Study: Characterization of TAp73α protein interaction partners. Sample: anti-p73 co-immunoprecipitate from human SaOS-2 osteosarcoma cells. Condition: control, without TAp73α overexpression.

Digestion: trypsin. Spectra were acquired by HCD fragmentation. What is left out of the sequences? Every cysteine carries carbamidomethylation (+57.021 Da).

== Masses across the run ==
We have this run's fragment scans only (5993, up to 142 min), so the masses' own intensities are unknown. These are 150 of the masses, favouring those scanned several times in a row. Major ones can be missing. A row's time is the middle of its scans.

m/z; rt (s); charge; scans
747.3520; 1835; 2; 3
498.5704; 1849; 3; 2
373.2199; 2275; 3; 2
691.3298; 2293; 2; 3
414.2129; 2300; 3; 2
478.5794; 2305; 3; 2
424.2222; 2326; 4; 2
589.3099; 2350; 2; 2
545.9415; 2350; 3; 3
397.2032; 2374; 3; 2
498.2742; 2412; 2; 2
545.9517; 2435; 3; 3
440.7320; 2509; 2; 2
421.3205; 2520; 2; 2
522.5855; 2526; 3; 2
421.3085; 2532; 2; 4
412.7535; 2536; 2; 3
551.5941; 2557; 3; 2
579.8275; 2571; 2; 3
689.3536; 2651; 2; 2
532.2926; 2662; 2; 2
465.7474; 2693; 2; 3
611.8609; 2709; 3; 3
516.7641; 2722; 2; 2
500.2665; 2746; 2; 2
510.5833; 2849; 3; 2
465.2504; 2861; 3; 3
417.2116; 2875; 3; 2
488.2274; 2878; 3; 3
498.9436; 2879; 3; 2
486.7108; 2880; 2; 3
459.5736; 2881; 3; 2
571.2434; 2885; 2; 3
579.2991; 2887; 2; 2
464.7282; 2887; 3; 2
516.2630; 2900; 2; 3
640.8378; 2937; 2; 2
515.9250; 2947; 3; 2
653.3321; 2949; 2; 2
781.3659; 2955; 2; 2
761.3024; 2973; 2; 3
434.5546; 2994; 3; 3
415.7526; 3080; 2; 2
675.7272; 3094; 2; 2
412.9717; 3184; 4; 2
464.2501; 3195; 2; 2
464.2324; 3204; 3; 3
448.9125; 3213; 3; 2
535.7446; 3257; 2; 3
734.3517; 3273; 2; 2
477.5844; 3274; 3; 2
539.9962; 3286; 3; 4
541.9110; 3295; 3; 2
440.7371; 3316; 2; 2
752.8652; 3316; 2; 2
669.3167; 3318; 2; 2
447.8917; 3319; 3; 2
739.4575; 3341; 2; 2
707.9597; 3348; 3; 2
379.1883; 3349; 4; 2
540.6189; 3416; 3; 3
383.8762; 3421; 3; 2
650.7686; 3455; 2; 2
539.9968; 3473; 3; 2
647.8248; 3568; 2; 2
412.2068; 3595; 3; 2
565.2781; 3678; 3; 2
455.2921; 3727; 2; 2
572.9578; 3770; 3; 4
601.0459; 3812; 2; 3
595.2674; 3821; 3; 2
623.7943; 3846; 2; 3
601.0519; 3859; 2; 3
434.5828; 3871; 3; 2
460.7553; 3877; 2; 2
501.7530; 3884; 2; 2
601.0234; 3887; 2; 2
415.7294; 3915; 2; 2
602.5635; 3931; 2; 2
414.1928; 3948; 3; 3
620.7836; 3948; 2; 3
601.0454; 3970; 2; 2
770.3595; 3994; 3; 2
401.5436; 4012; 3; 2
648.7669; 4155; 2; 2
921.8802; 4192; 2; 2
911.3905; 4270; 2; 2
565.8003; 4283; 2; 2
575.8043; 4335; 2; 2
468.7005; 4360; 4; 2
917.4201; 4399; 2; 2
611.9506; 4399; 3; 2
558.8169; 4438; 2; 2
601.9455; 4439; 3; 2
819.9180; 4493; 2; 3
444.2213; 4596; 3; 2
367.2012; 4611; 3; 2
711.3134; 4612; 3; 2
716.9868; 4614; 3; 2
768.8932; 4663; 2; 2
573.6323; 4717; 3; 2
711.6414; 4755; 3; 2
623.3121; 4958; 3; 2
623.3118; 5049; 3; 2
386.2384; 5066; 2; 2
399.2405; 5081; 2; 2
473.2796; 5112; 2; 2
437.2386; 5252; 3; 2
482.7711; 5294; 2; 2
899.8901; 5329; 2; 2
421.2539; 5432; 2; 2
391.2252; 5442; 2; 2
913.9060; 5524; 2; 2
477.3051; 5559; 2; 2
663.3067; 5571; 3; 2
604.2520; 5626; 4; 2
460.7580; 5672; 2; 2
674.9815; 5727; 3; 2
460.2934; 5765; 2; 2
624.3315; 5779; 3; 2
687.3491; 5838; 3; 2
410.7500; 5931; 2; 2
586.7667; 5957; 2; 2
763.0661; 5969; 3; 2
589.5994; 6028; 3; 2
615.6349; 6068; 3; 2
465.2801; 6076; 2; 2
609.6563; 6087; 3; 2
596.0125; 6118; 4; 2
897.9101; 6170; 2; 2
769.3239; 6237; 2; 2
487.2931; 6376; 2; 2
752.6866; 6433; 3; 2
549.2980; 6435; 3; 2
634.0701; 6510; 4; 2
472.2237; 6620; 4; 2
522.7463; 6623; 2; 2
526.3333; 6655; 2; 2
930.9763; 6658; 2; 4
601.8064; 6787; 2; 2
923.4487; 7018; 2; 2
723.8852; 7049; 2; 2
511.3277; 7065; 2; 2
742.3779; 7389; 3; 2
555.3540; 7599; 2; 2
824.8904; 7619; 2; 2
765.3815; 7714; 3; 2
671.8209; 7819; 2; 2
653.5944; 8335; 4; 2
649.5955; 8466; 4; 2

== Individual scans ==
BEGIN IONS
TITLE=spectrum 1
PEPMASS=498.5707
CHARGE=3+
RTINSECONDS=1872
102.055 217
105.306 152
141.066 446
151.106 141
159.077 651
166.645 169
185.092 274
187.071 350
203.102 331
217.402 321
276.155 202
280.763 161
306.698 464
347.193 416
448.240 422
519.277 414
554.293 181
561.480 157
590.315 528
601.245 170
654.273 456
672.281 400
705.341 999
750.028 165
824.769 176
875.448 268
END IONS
Proposed sequence: GETTTEAVDAATAEK
Certainty: 99%
Protein: Immunoglobulin G-binding protein G (spg, P06654, Streptococcus sp.), a common contaminant
Marked peaks: 102.055 imm. E; 159.077 a2; 185.092 int. TT-18; 187.071 b2; 203.102 int. TT; 276.155 y2; 347.193 y3; 448.240 y4; 519.277 y5; 590.315 y6; 601.245 b6-18; 672.281 b7-18; 705.341 y7; 875.448 y9

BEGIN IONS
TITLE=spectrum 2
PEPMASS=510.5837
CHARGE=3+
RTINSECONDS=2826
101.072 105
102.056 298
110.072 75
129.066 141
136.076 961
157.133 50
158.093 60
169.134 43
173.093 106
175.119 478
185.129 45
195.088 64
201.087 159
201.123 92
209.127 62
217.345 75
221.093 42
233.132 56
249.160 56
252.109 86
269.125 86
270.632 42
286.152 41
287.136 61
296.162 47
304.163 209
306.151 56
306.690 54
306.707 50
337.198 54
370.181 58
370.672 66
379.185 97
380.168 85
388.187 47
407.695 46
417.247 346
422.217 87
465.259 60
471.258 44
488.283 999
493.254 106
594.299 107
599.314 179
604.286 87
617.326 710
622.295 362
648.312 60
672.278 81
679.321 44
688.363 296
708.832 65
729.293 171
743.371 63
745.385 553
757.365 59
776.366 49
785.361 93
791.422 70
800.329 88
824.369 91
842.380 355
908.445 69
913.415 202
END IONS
Proposed sequence: VGGHAAEYGAEALER
Certainty: 85%
Protein: Hemoglobin subunit alpha (HBA, P01966, Bos taurus) (or a close relative), a common contaminant
Marked peaks: 101.072 int. GA-28; 102.056 imm. E; 110.072 imm. H; 129.066 int. GA; 136.076 imm. Y; 157.133 int. AL-28; 158.093 y1-17; 173.093 int. AE-28; 175.119 y1; 185.129 int. AL; 195.088 int. GH; 201.087 int. AE; 209.127 y3(2+); 221.093 int. YG; 252.109 int. GGH; 286.152 y2-18; 287.136 y2-17; 304.163 y2; 417.247 y3; 422.217 b5; 465.259 a6; 471.258 y4-17; 488.283 y4; 493.254 b6; 594.299 a7; 599.314 y5-18; 604.286 b7-18; 617.326 y5; 622.295 b7; 688.363 y6; 745.385 y7; 757.365 a8; 785.361 b8; 824.369 b9-18; 842.380 b9; 908.445 y8; 913.415 b10

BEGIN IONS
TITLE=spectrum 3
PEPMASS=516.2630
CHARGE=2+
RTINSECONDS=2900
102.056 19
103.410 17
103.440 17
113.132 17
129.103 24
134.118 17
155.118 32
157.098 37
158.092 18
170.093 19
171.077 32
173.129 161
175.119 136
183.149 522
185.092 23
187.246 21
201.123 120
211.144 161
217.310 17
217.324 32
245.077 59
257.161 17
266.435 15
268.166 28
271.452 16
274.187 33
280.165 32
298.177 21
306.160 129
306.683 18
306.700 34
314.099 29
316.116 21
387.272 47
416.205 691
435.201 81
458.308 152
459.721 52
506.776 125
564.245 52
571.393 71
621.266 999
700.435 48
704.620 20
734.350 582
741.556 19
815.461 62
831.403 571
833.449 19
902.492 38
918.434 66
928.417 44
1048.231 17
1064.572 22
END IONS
Proposed sequence: LSPLGEEMR
Certainty: 99%
Protein: Apolipoprotein A-I (APOA1, P02647)
Marked peaks: 102.056 imm. E; 157.098 int. SP-28; 158.092 y1-17; 173.129 a2; 175.119 y1; 183.149 int. PL-28; 185.092 int. SP; 201.123 b2; 211.144 int. PL; 268.166 int. PLG; 280.165 b3-18; 298.177 b3; 306.160 y2; 316.116 int. GEE; 416.205 y7(2+); 435.201 y3; 459.721 y8(2+); 564.245 y4; 621.266 y5; 734.350 y6; 831.403 y7; 918.434 y8

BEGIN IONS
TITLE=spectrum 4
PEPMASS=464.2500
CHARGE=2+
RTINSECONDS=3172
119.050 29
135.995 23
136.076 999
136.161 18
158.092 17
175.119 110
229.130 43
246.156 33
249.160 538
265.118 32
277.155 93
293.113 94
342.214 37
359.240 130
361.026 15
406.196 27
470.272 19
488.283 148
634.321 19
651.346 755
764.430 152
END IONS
Proposed sequence: YLYEIAR
Certainty: 99%
Protein: Albumin (ALB, P02768)
Marked peaks: 136.076 imm. Y; 158.092 y1-17; 175.119 y1; 229.130 y2-17; 246.156 y2; 249.160 a2; 265.118 int. YE-28; 277.155 b2; 293.113 int. YE; 342.214 y3-17; 359.240 y3; 406.196 int. LYE; 470.272 y4-18; 488.283 y4; 634.321 y5-17; 651.346 y5; 764.430 y6

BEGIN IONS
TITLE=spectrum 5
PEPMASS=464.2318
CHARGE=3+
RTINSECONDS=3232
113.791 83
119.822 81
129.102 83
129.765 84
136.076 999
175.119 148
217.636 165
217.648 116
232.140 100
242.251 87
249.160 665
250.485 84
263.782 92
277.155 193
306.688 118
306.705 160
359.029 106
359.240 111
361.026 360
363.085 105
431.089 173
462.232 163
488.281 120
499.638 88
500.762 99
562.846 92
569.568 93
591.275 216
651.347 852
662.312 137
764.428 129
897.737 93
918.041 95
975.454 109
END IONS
Proposed sequence: QSLEASLAETEGR
Certainty: 90%
Protein: Keratin, type I cytoskeletal 10 (KRT10, P13645) (or a close relative), a common contaminant
Marked peaks: 175.119 y1; 232.140 y2; 462.232 y4; 591.275 y5; 662.312 y6

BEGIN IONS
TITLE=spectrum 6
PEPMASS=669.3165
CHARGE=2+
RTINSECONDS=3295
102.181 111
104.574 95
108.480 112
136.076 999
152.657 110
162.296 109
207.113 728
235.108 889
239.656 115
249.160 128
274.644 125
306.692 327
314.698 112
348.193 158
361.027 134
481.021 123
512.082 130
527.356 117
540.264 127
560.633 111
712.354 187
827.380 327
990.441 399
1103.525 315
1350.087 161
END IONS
Proposed sequence: YALYDATYETK
Certainty: 99%
Protein: Cofilin-1 (CFL1, P23528) (or a close relative)
Marked peaks: 136.076 imm. Y; 207.113 a2; 235.108 b2; 348.193 b3; 540.264 y4; 712.354 y6; 827.380 y7; 990.441 y8; 1103.525 y9

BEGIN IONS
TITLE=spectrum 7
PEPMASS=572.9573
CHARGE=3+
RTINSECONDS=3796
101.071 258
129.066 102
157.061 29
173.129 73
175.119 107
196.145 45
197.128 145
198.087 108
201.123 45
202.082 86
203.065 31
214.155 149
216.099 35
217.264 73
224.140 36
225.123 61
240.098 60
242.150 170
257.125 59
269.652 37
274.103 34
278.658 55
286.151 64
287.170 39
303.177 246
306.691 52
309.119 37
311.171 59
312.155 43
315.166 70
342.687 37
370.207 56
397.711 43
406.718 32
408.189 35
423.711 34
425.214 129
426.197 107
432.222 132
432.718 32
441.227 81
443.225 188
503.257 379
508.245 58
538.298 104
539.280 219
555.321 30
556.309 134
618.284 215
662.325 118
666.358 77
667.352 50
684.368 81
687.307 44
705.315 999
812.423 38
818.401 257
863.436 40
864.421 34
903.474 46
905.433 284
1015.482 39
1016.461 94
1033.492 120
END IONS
Proposed sequence: QISNLQQSISDAEQR
Certainty: 99%
Protein: Keratin, type II cytoskeletal 1 (KRT1, P04264) (or a close relative), a common contaminant
Marked peaks: 101.071 a1; 173.129 int. IS-28; 175.119 y1; 198.087 int. QS-18; 201.123 int. IS; 202.082 int. SN; 203.065 int. SD; 214.155 a2; 216.099 int. QS; 224.140 b2-18; 225.123 b2-17; 242.150 b2; 257.125 int. QQ; 274.103 int. SDA; 286.151 y2-17; 303.177 y2; 311.171 b3-18; 312.155 b3-17; 315.166 int. ISN; 370.207 int. LQQ; 425.214 b4-18; 426.197 b4-17; 432.222 y3; 443.225 b4; 503.257 y4; 508.245 y9-18(2+); 538.298 b5-18; 539.280 b5-17; 556.309 b5; 618.284 y5; 666.358 b6-18; 684.368 b6; 687.307 y6-18; 705.315 y6; 812.423 b7; 818.401 y7; 905.433 y8; 1015.482 y9-18; 1016.461 y9-17; 1033.492 y9

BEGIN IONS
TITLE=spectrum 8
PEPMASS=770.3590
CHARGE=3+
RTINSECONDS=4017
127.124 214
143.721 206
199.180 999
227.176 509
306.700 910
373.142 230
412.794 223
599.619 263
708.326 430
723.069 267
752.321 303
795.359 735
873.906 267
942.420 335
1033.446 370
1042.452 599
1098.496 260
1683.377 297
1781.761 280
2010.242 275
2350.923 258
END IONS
Proposed sequence: LLEGEDAHLSSSQFSSGSQSSR
Certainty: 60%
Protein: Keratin, type I cytoskeletal 14 (KRT14, P02533) (or a close relative), a common contaminant, if the peptide is right
Marked peaks: 199.180 a2; 227.176 b2; 708.326 y7; 795.359 y8; 942.420 y9; 1033.446 y20-17(2+); 1098.496 y21(2+)

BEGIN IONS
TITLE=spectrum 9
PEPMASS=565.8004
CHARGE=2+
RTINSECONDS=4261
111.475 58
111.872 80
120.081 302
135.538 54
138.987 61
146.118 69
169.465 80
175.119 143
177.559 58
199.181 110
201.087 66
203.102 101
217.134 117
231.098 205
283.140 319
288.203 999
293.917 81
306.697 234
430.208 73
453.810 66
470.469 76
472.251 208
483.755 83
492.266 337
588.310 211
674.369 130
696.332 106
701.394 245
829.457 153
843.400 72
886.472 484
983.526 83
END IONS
Proposed sequence: FPGQLNADLR
Certainty: 99%
Protein: Tubulin beta-4B chain (TUBB4B, P68371) (or a close relative)
Marked peaks: 120.081 imm. F; 175.119 y1; 217.134 a2; 283.140 int. PGQ; 288.203 y2; 430.208 b4; 483.755 y9-17(2+); 492.266 y9(2+); 588.310 y5; 701.394 y6; 829.457 y7; 843.400 b8; 886.472 y8; 983.526 y9

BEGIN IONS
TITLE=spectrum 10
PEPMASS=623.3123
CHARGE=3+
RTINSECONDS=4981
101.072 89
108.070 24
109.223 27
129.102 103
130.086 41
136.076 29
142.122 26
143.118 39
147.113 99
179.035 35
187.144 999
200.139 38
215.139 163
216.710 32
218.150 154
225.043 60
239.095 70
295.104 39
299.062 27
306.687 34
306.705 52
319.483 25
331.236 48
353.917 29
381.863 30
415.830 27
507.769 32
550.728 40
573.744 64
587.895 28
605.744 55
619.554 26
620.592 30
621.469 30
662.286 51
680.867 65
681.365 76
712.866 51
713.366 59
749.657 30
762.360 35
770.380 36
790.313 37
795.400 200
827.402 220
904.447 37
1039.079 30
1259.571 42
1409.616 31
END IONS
Proposed sequence: TLNDM(+15.99)RQEYEQLIAK
Certainty: 90%
Protein: Keratin, type I cytoskeletal 9 (KRT9, P35527) (or a close relative), a common contaminant
Marked peaks: 101.072 imm. Q; 129.102 y1-18; 130.086 y1-17; 136.076 imm. Y; 147.113 y1; 187.144 a2; 200.139 y2-18; 215.139 b2; 218.150 y2; 331.236 y3; 680.867 y11-64(2+); 681.365 y11-64(2+)+i; 712.866 y11(2+); 713.366 y11(2+)+i; 770.380 y12(2+); 795.400 y13-64(2+); 827.402 y13(2+)

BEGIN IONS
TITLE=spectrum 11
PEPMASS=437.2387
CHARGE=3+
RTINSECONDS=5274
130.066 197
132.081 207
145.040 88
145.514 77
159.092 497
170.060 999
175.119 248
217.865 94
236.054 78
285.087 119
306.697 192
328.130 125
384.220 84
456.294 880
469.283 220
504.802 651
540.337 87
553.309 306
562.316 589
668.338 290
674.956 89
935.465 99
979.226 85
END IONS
Proposed sequence: WDAPLRDPALR
Certainty: 99%
Protein: Progranulin (GRN, P28799)
Marked peaks: 159.092 imm. W; 175.119 y1; 456.294 y4; 469.283 y8(2+); 504.802 y9(2+); 553.309 y5-18; 562.316 y10(2+)

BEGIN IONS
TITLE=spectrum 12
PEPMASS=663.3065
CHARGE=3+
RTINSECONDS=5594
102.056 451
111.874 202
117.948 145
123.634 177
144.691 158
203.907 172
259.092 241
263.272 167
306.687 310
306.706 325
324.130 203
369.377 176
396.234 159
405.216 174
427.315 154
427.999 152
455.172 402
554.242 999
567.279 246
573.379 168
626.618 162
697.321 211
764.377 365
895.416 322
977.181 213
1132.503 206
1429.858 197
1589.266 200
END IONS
Proposed sequence: DHAMVPLEEAAQEYQEK
Certainty: 90%
Protein: E3 ubiquitin-protein ligase TRIM21 (TRIM21, P19474)
Marked peaks: 102.056 imm. E; 324.130 b3; 455.172 b4; 554.242 b5; 567.279 y4; 764.377 b7; 895.416 y7

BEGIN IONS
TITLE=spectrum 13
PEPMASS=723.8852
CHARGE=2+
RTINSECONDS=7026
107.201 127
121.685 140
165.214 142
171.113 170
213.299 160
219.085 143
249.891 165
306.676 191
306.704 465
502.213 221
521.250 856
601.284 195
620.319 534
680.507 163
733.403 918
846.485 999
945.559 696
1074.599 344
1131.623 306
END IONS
Proposed sequence: SDIGEVILVGGMTR
Certainty: 99%
Protein: Stress-70 protein, mitochondrial (HSPA9, P38646)
Marked peaks: 171.113 int. IG; 502.213 b5; 521.250 y5; 601.284 b6; 620.319 y6; 733.403 y7; 846.485 y8; 945.559 y9; 1074.599 y10; 1131.623 y11

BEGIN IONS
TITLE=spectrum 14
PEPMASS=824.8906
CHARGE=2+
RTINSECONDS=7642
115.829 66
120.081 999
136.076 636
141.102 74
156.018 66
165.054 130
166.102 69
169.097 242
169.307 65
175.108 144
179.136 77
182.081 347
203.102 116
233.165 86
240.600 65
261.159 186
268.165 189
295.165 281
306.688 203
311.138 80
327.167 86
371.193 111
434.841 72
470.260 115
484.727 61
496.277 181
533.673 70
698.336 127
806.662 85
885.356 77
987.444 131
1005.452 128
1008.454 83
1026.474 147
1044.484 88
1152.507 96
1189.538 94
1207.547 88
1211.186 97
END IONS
Proposed sequence: TTPAVLDSDGSYFLY
Certainty: 99%
Marked peaks: 120.081 imm. F; 136.076 imm. Y; 141.102 int. PA-28; 169.097 int. PA; 175.108 a2; 182.081 y1; 203.102 b2; 233.165 int. FL-28; 261.159 int. FL; 268.165 int. PAV; 295.165 y2; 311.138 int. YF; 371.193 b4; 470.260 b5; 496.277 int. PAVLD; 1026.474 b11-18; 1044.484 b11; 1189.538 b12-18; 1207.547 b12

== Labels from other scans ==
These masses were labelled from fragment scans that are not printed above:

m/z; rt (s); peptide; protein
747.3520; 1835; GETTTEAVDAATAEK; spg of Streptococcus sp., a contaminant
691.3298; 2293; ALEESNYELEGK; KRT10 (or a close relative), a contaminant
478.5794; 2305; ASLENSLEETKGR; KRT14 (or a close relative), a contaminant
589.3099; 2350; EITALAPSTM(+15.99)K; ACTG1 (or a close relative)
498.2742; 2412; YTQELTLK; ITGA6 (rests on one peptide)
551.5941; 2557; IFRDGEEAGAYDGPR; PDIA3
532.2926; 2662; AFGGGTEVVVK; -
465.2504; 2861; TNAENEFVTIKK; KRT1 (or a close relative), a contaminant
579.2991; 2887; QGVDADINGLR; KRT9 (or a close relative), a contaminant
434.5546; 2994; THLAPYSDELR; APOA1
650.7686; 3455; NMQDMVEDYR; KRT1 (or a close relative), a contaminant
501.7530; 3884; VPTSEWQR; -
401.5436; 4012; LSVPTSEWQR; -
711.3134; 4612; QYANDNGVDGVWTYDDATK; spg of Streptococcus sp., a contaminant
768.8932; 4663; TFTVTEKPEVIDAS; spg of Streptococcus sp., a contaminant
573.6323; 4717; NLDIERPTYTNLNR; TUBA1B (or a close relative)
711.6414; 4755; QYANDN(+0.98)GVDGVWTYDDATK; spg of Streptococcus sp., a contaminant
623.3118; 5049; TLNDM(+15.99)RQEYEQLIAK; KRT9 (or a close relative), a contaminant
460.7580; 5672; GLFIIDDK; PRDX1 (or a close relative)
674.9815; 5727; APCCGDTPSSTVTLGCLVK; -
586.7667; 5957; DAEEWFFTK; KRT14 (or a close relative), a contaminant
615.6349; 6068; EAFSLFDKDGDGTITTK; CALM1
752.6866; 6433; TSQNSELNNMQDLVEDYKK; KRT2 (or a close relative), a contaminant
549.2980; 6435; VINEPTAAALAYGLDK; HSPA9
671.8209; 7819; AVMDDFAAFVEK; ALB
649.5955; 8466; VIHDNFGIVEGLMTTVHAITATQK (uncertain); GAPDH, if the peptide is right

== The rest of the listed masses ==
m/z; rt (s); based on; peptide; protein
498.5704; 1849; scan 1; GETTTEAVDAATAEK; spg of Streptococcus sp., a contaminant
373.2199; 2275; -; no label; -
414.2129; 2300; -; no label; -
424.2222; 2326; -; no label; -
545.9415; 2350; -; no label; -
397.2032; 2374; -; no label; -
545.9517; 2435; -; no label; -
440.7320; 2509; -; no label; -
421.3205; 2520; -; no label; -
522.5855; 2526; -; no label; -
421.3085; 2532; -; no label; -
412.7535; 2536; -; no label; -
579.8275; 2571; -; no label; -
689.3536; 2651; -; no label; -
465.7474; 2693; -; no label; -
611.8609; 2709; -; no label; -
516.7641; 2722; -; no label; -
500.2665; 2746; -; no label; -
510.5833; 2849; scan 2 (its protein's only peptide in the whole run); VGGHAAEYGAEALER; HBA of Bos taurus (or a close relative), a contaminant (rests on one peptide)
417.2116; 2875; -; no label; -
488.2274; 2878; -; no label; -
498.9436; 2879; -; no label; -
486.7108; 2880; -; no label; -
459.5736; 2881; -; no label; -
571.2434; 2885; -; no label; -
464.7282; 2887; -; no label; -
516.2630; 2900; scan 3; LSPLGEEMR; APOA1
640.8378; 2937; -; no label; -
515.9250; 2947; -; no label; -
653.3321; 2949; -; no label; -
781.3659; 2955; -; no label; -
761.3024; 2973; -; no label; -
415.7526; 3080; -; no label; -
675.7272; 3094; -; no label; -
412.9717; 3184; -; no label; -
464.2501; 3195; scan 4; YLYEIAR; ALB
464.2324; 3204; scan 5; QSLEASLAETEGR; KRT10 (or a close relative), a contaminant
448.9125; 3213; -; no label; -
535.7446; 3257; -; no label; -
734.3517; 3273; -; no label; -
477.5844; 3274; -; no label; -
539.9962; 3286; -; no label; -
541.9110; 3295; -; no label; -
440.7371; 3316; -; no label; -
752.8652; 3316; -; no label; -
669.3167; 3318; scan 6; YALYDATYETK; CFL1 (or a close relative)
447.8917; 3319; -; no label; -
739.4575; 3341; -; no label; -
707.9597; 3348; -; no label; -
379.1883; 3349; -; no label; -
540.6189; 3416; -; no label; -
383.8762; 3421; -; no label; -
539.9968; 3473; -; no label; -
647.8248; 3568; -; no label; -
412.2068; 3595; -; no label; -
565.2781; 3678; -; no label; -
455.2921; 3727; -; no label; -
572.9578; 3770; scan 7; QISNLQQSISDAEQR; KRT1 (or a close relative), a contaminant
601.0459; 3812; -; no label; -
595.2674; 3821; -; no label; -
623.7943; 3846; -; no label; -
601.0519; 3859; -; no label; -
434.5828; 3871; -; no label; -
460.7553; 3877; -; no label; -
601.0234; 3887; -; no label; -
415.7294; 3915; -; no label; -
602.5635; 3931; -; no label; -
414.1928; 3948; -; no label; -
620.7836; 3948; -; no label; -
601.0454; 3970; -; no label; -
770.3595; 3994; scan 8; LLEGEDAHLSSSQFSSGSQSSR (uncertain); KRT14 (or a close relative), a contaminant, if the peptide is right
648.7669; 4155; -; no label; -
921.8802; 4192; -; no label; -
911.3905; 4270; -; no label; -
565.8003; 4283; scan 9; FPGQLNADLR; TUBB4B (or a close relative)
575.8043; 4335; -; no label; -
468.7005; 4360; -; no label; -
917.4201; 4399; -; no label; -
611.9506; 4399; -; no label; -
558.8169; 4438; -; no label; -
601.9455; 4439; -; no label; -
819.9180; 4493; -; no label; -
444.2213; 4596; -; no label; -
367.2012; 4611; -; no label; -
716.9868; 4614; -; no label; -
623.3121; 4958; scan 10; TLNDM(+15.99)RQEYEQLIAK; KRT9 (or a close relative), a contaminant
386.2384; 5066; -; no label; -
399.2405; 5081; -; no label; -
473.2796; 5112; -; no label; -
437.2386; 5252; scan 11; WDAPLRDPALR; GRN
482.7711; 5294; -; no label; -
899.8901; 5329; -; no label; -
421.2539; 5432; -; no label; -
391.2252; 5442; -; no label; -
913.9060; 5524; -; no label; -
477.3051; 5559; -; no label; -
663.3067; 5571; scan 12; DHAMVPLEEAAQEYQEK; TRIM21
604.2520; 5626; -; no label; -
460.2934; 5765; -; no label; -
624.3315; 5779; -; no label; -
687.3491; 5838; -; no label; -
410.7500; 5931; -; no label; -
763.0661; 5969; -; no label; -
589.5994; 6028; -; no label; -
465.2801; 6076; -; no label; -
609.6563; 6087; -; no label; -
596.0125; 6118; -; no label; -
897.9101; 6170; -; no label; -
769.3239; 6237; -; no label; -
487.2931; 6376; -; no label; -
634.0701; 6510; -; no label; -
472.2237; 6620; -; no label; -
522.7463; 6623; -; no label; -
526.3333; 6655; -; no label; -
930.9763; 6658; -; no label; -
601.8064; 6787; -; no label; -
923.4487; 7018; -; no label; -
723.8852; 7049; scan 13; SDIGEVILVGGMTR; HSPA9
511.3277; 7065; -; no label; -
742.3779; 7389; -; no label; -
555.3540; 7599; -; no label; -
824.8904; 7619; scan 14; TTPAVLDSDGSYFLY; -
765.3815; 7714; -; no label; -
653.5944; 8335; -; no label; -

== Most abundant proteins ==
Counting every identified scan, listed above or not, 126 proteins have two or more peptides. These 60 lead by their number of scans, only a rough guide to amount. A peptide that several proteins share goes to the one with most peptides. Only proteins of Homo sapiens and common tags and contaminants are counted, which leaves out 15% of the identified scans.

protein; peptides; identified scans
Keratin, type II cytoskeletal 1 (KRT1, P04264), a common contaminant; 22; 74
Keratin, type I cytoskeletal 9 (KRT9, P35527), a common contaminant; 18; 54
Keratin, type I cytoskeletal 10 (KRT10, P13645), a common contaminant; 18; 42
Immunoglobulin G-binding protein G (spg, P06654, Streptococcus sp.), a common contaminant; 14; 37
Trypsin (P00761, Sus scrofa), a common contaminant; 11; 36
Keratin, type II cytoskeletal 2 epidermal (KRT2, P35908), a common contaminant; 14; 30
Stress-70 protein, mitochondrial (HSPA9, P38646); 14; 26
Actin, cytoplasmic 2 (ACTG1, P63261); 8; 25
Endoplasmic reticulum chaperone BiP (HSPA5, P11021); 14; 23
Albumin (ALB, P02768); 12; 23
Keratin, type II cytoskeletal 5 (KRT5, P13647), a common contaminant; 9; 17
Filamin-A (FLNA, P21333); 15; 16
Apolipoprotein A-I (APOA1, P02647); 10; 16
Heat shock cognate 71 kDa protein (HSPA8, P11142); 11; 15
Keratin, type I cytoskeletal 14 (KRT14, P02533), a common contaminant; 11; 15
Prelamin-A/C (LMNA, P02545); 9; 11
Tubulin alpha-1B chain (TUBA1B, P68363) (or a close relative); 7; 11
Protein disulfide-isomerase (P4HB, P07237); 7; 10
Progranulin (GRN, P28799); 7; 10
ATP synthase F(1) complex subunit alpha, mitochondrial (ATP5F1A, P25705); 8; 9
Neuroblast differentiation-associated protein AHNAK (AHNAK, Q09666); 8; 8
Heat shock protein HSP 90-beta (HSP90AB1, P08238); 8; 8
Protein disulfide-isomerase A4 (PDIA4, P13667); 7; 7
Vimentin (VIM, P08670); 7; 7
Desmoplakin (DSP, P15924); 6; 6
ADP/ATP translocase 2 (SLC25A5, P05141); 6; 6
Endoplasmin (HSP90B1, P14625); 6; 6
Probable ATP-dependent RNA helicase DDX5 (DDX5, P17844); 6; 6
Isoform 2 of Tropomyosin alpha-3 chain (TPM3, P06753-2) (or a close relative); 6; 6
ATP synthase F(1) complex subunit beta, mitochondrial (ATP5F1B, P06576); 5; 6
Glyceraldehyde-3-phosphate dehydrogenase (GAPDH, P04406); 5; 6
Histone H4 (H4C1, P62805); 3; 6
Immunoglobulin gamma-1 heavy chain (P0DOX5) (or a close relative); 3; 6
Protein disulfide-isomerase A3 (PDIA3, P30101); 5; 5
60 kDa heat shock protein, mitochondrial (HSPD1, P10809); 5; 5
Alpha-enolase (ENO1, P06733); 5; 5
Nucleolin (NCL, P19338); 5; 5
Glucosidase 2 subunit beta (PRKCSH, P14314); 5; 5
Heterogeneous nuclear ribonucleoprotein K (HNRNPK, P61978); 4; 5
Peroxiredoxin-1 (PRDX1, Q06830); 4; 5
Serotransferrin (TF, P02787); 4; 5
Ras-related protein Rab-1B (RAB1B, Q9H0U4) (or a close relative); 3; 5
Keratin, type I cuticular Ha1 (KRT31, Q15323) (or a close relative), a common contaminant; 4; 4
Alkaline phosphatase, tissue-nonspecific isozyme (ALPL, P05186); 4; 4
Protein disulfide-isomerase A6 (PDIA6, Q15084); 4; 4
Calumenin (CALU, O43852); 4; 4
DNA-dependent protein kinase catalytic subunit (PRKDC, P78527); 4; 4
Ras-related protein Rab-7a (RAB7A, P51149); 4; 4
E3 ubiquitin-protein ligase TRIM21 (TRIM21, P19474); 4; 4
Ribosome-binding protein 1 (RRBP1, Q9P2E9); 4; 4
Spectrin alpha chain, non-erythrocytic 1 (SPTAN1, Q13813); 4; 4
Tubulin beta-4B chain (TUBB4B, P68371) (or a close relative); 3; 4
Elongation factor 1-alpha 1 (EEF1A1, P68104) (or a close relative); 3; 4
Calmodulin-1 (CALM1, P0DP23); 3; 3
Kinesin light chain 2 (KLC2, Q9H0B6); 3; 3
Large ribosomal subunit protein eL6 (RPL6, Q02878); 3; 3
ATPase family AAA domain-containing protein 3A (ATAD3A, Q9NVI7); 3; 3
Neutral alpha-glucosidase AB (GANAB, Q14697); 3; 3
Prolyl 4-hydroxylase subunit alpha-2 (P4HA2, O15460); 3; 3
Fructose-bisphosphate aldolase A (ALDOA, P04075); 3; 3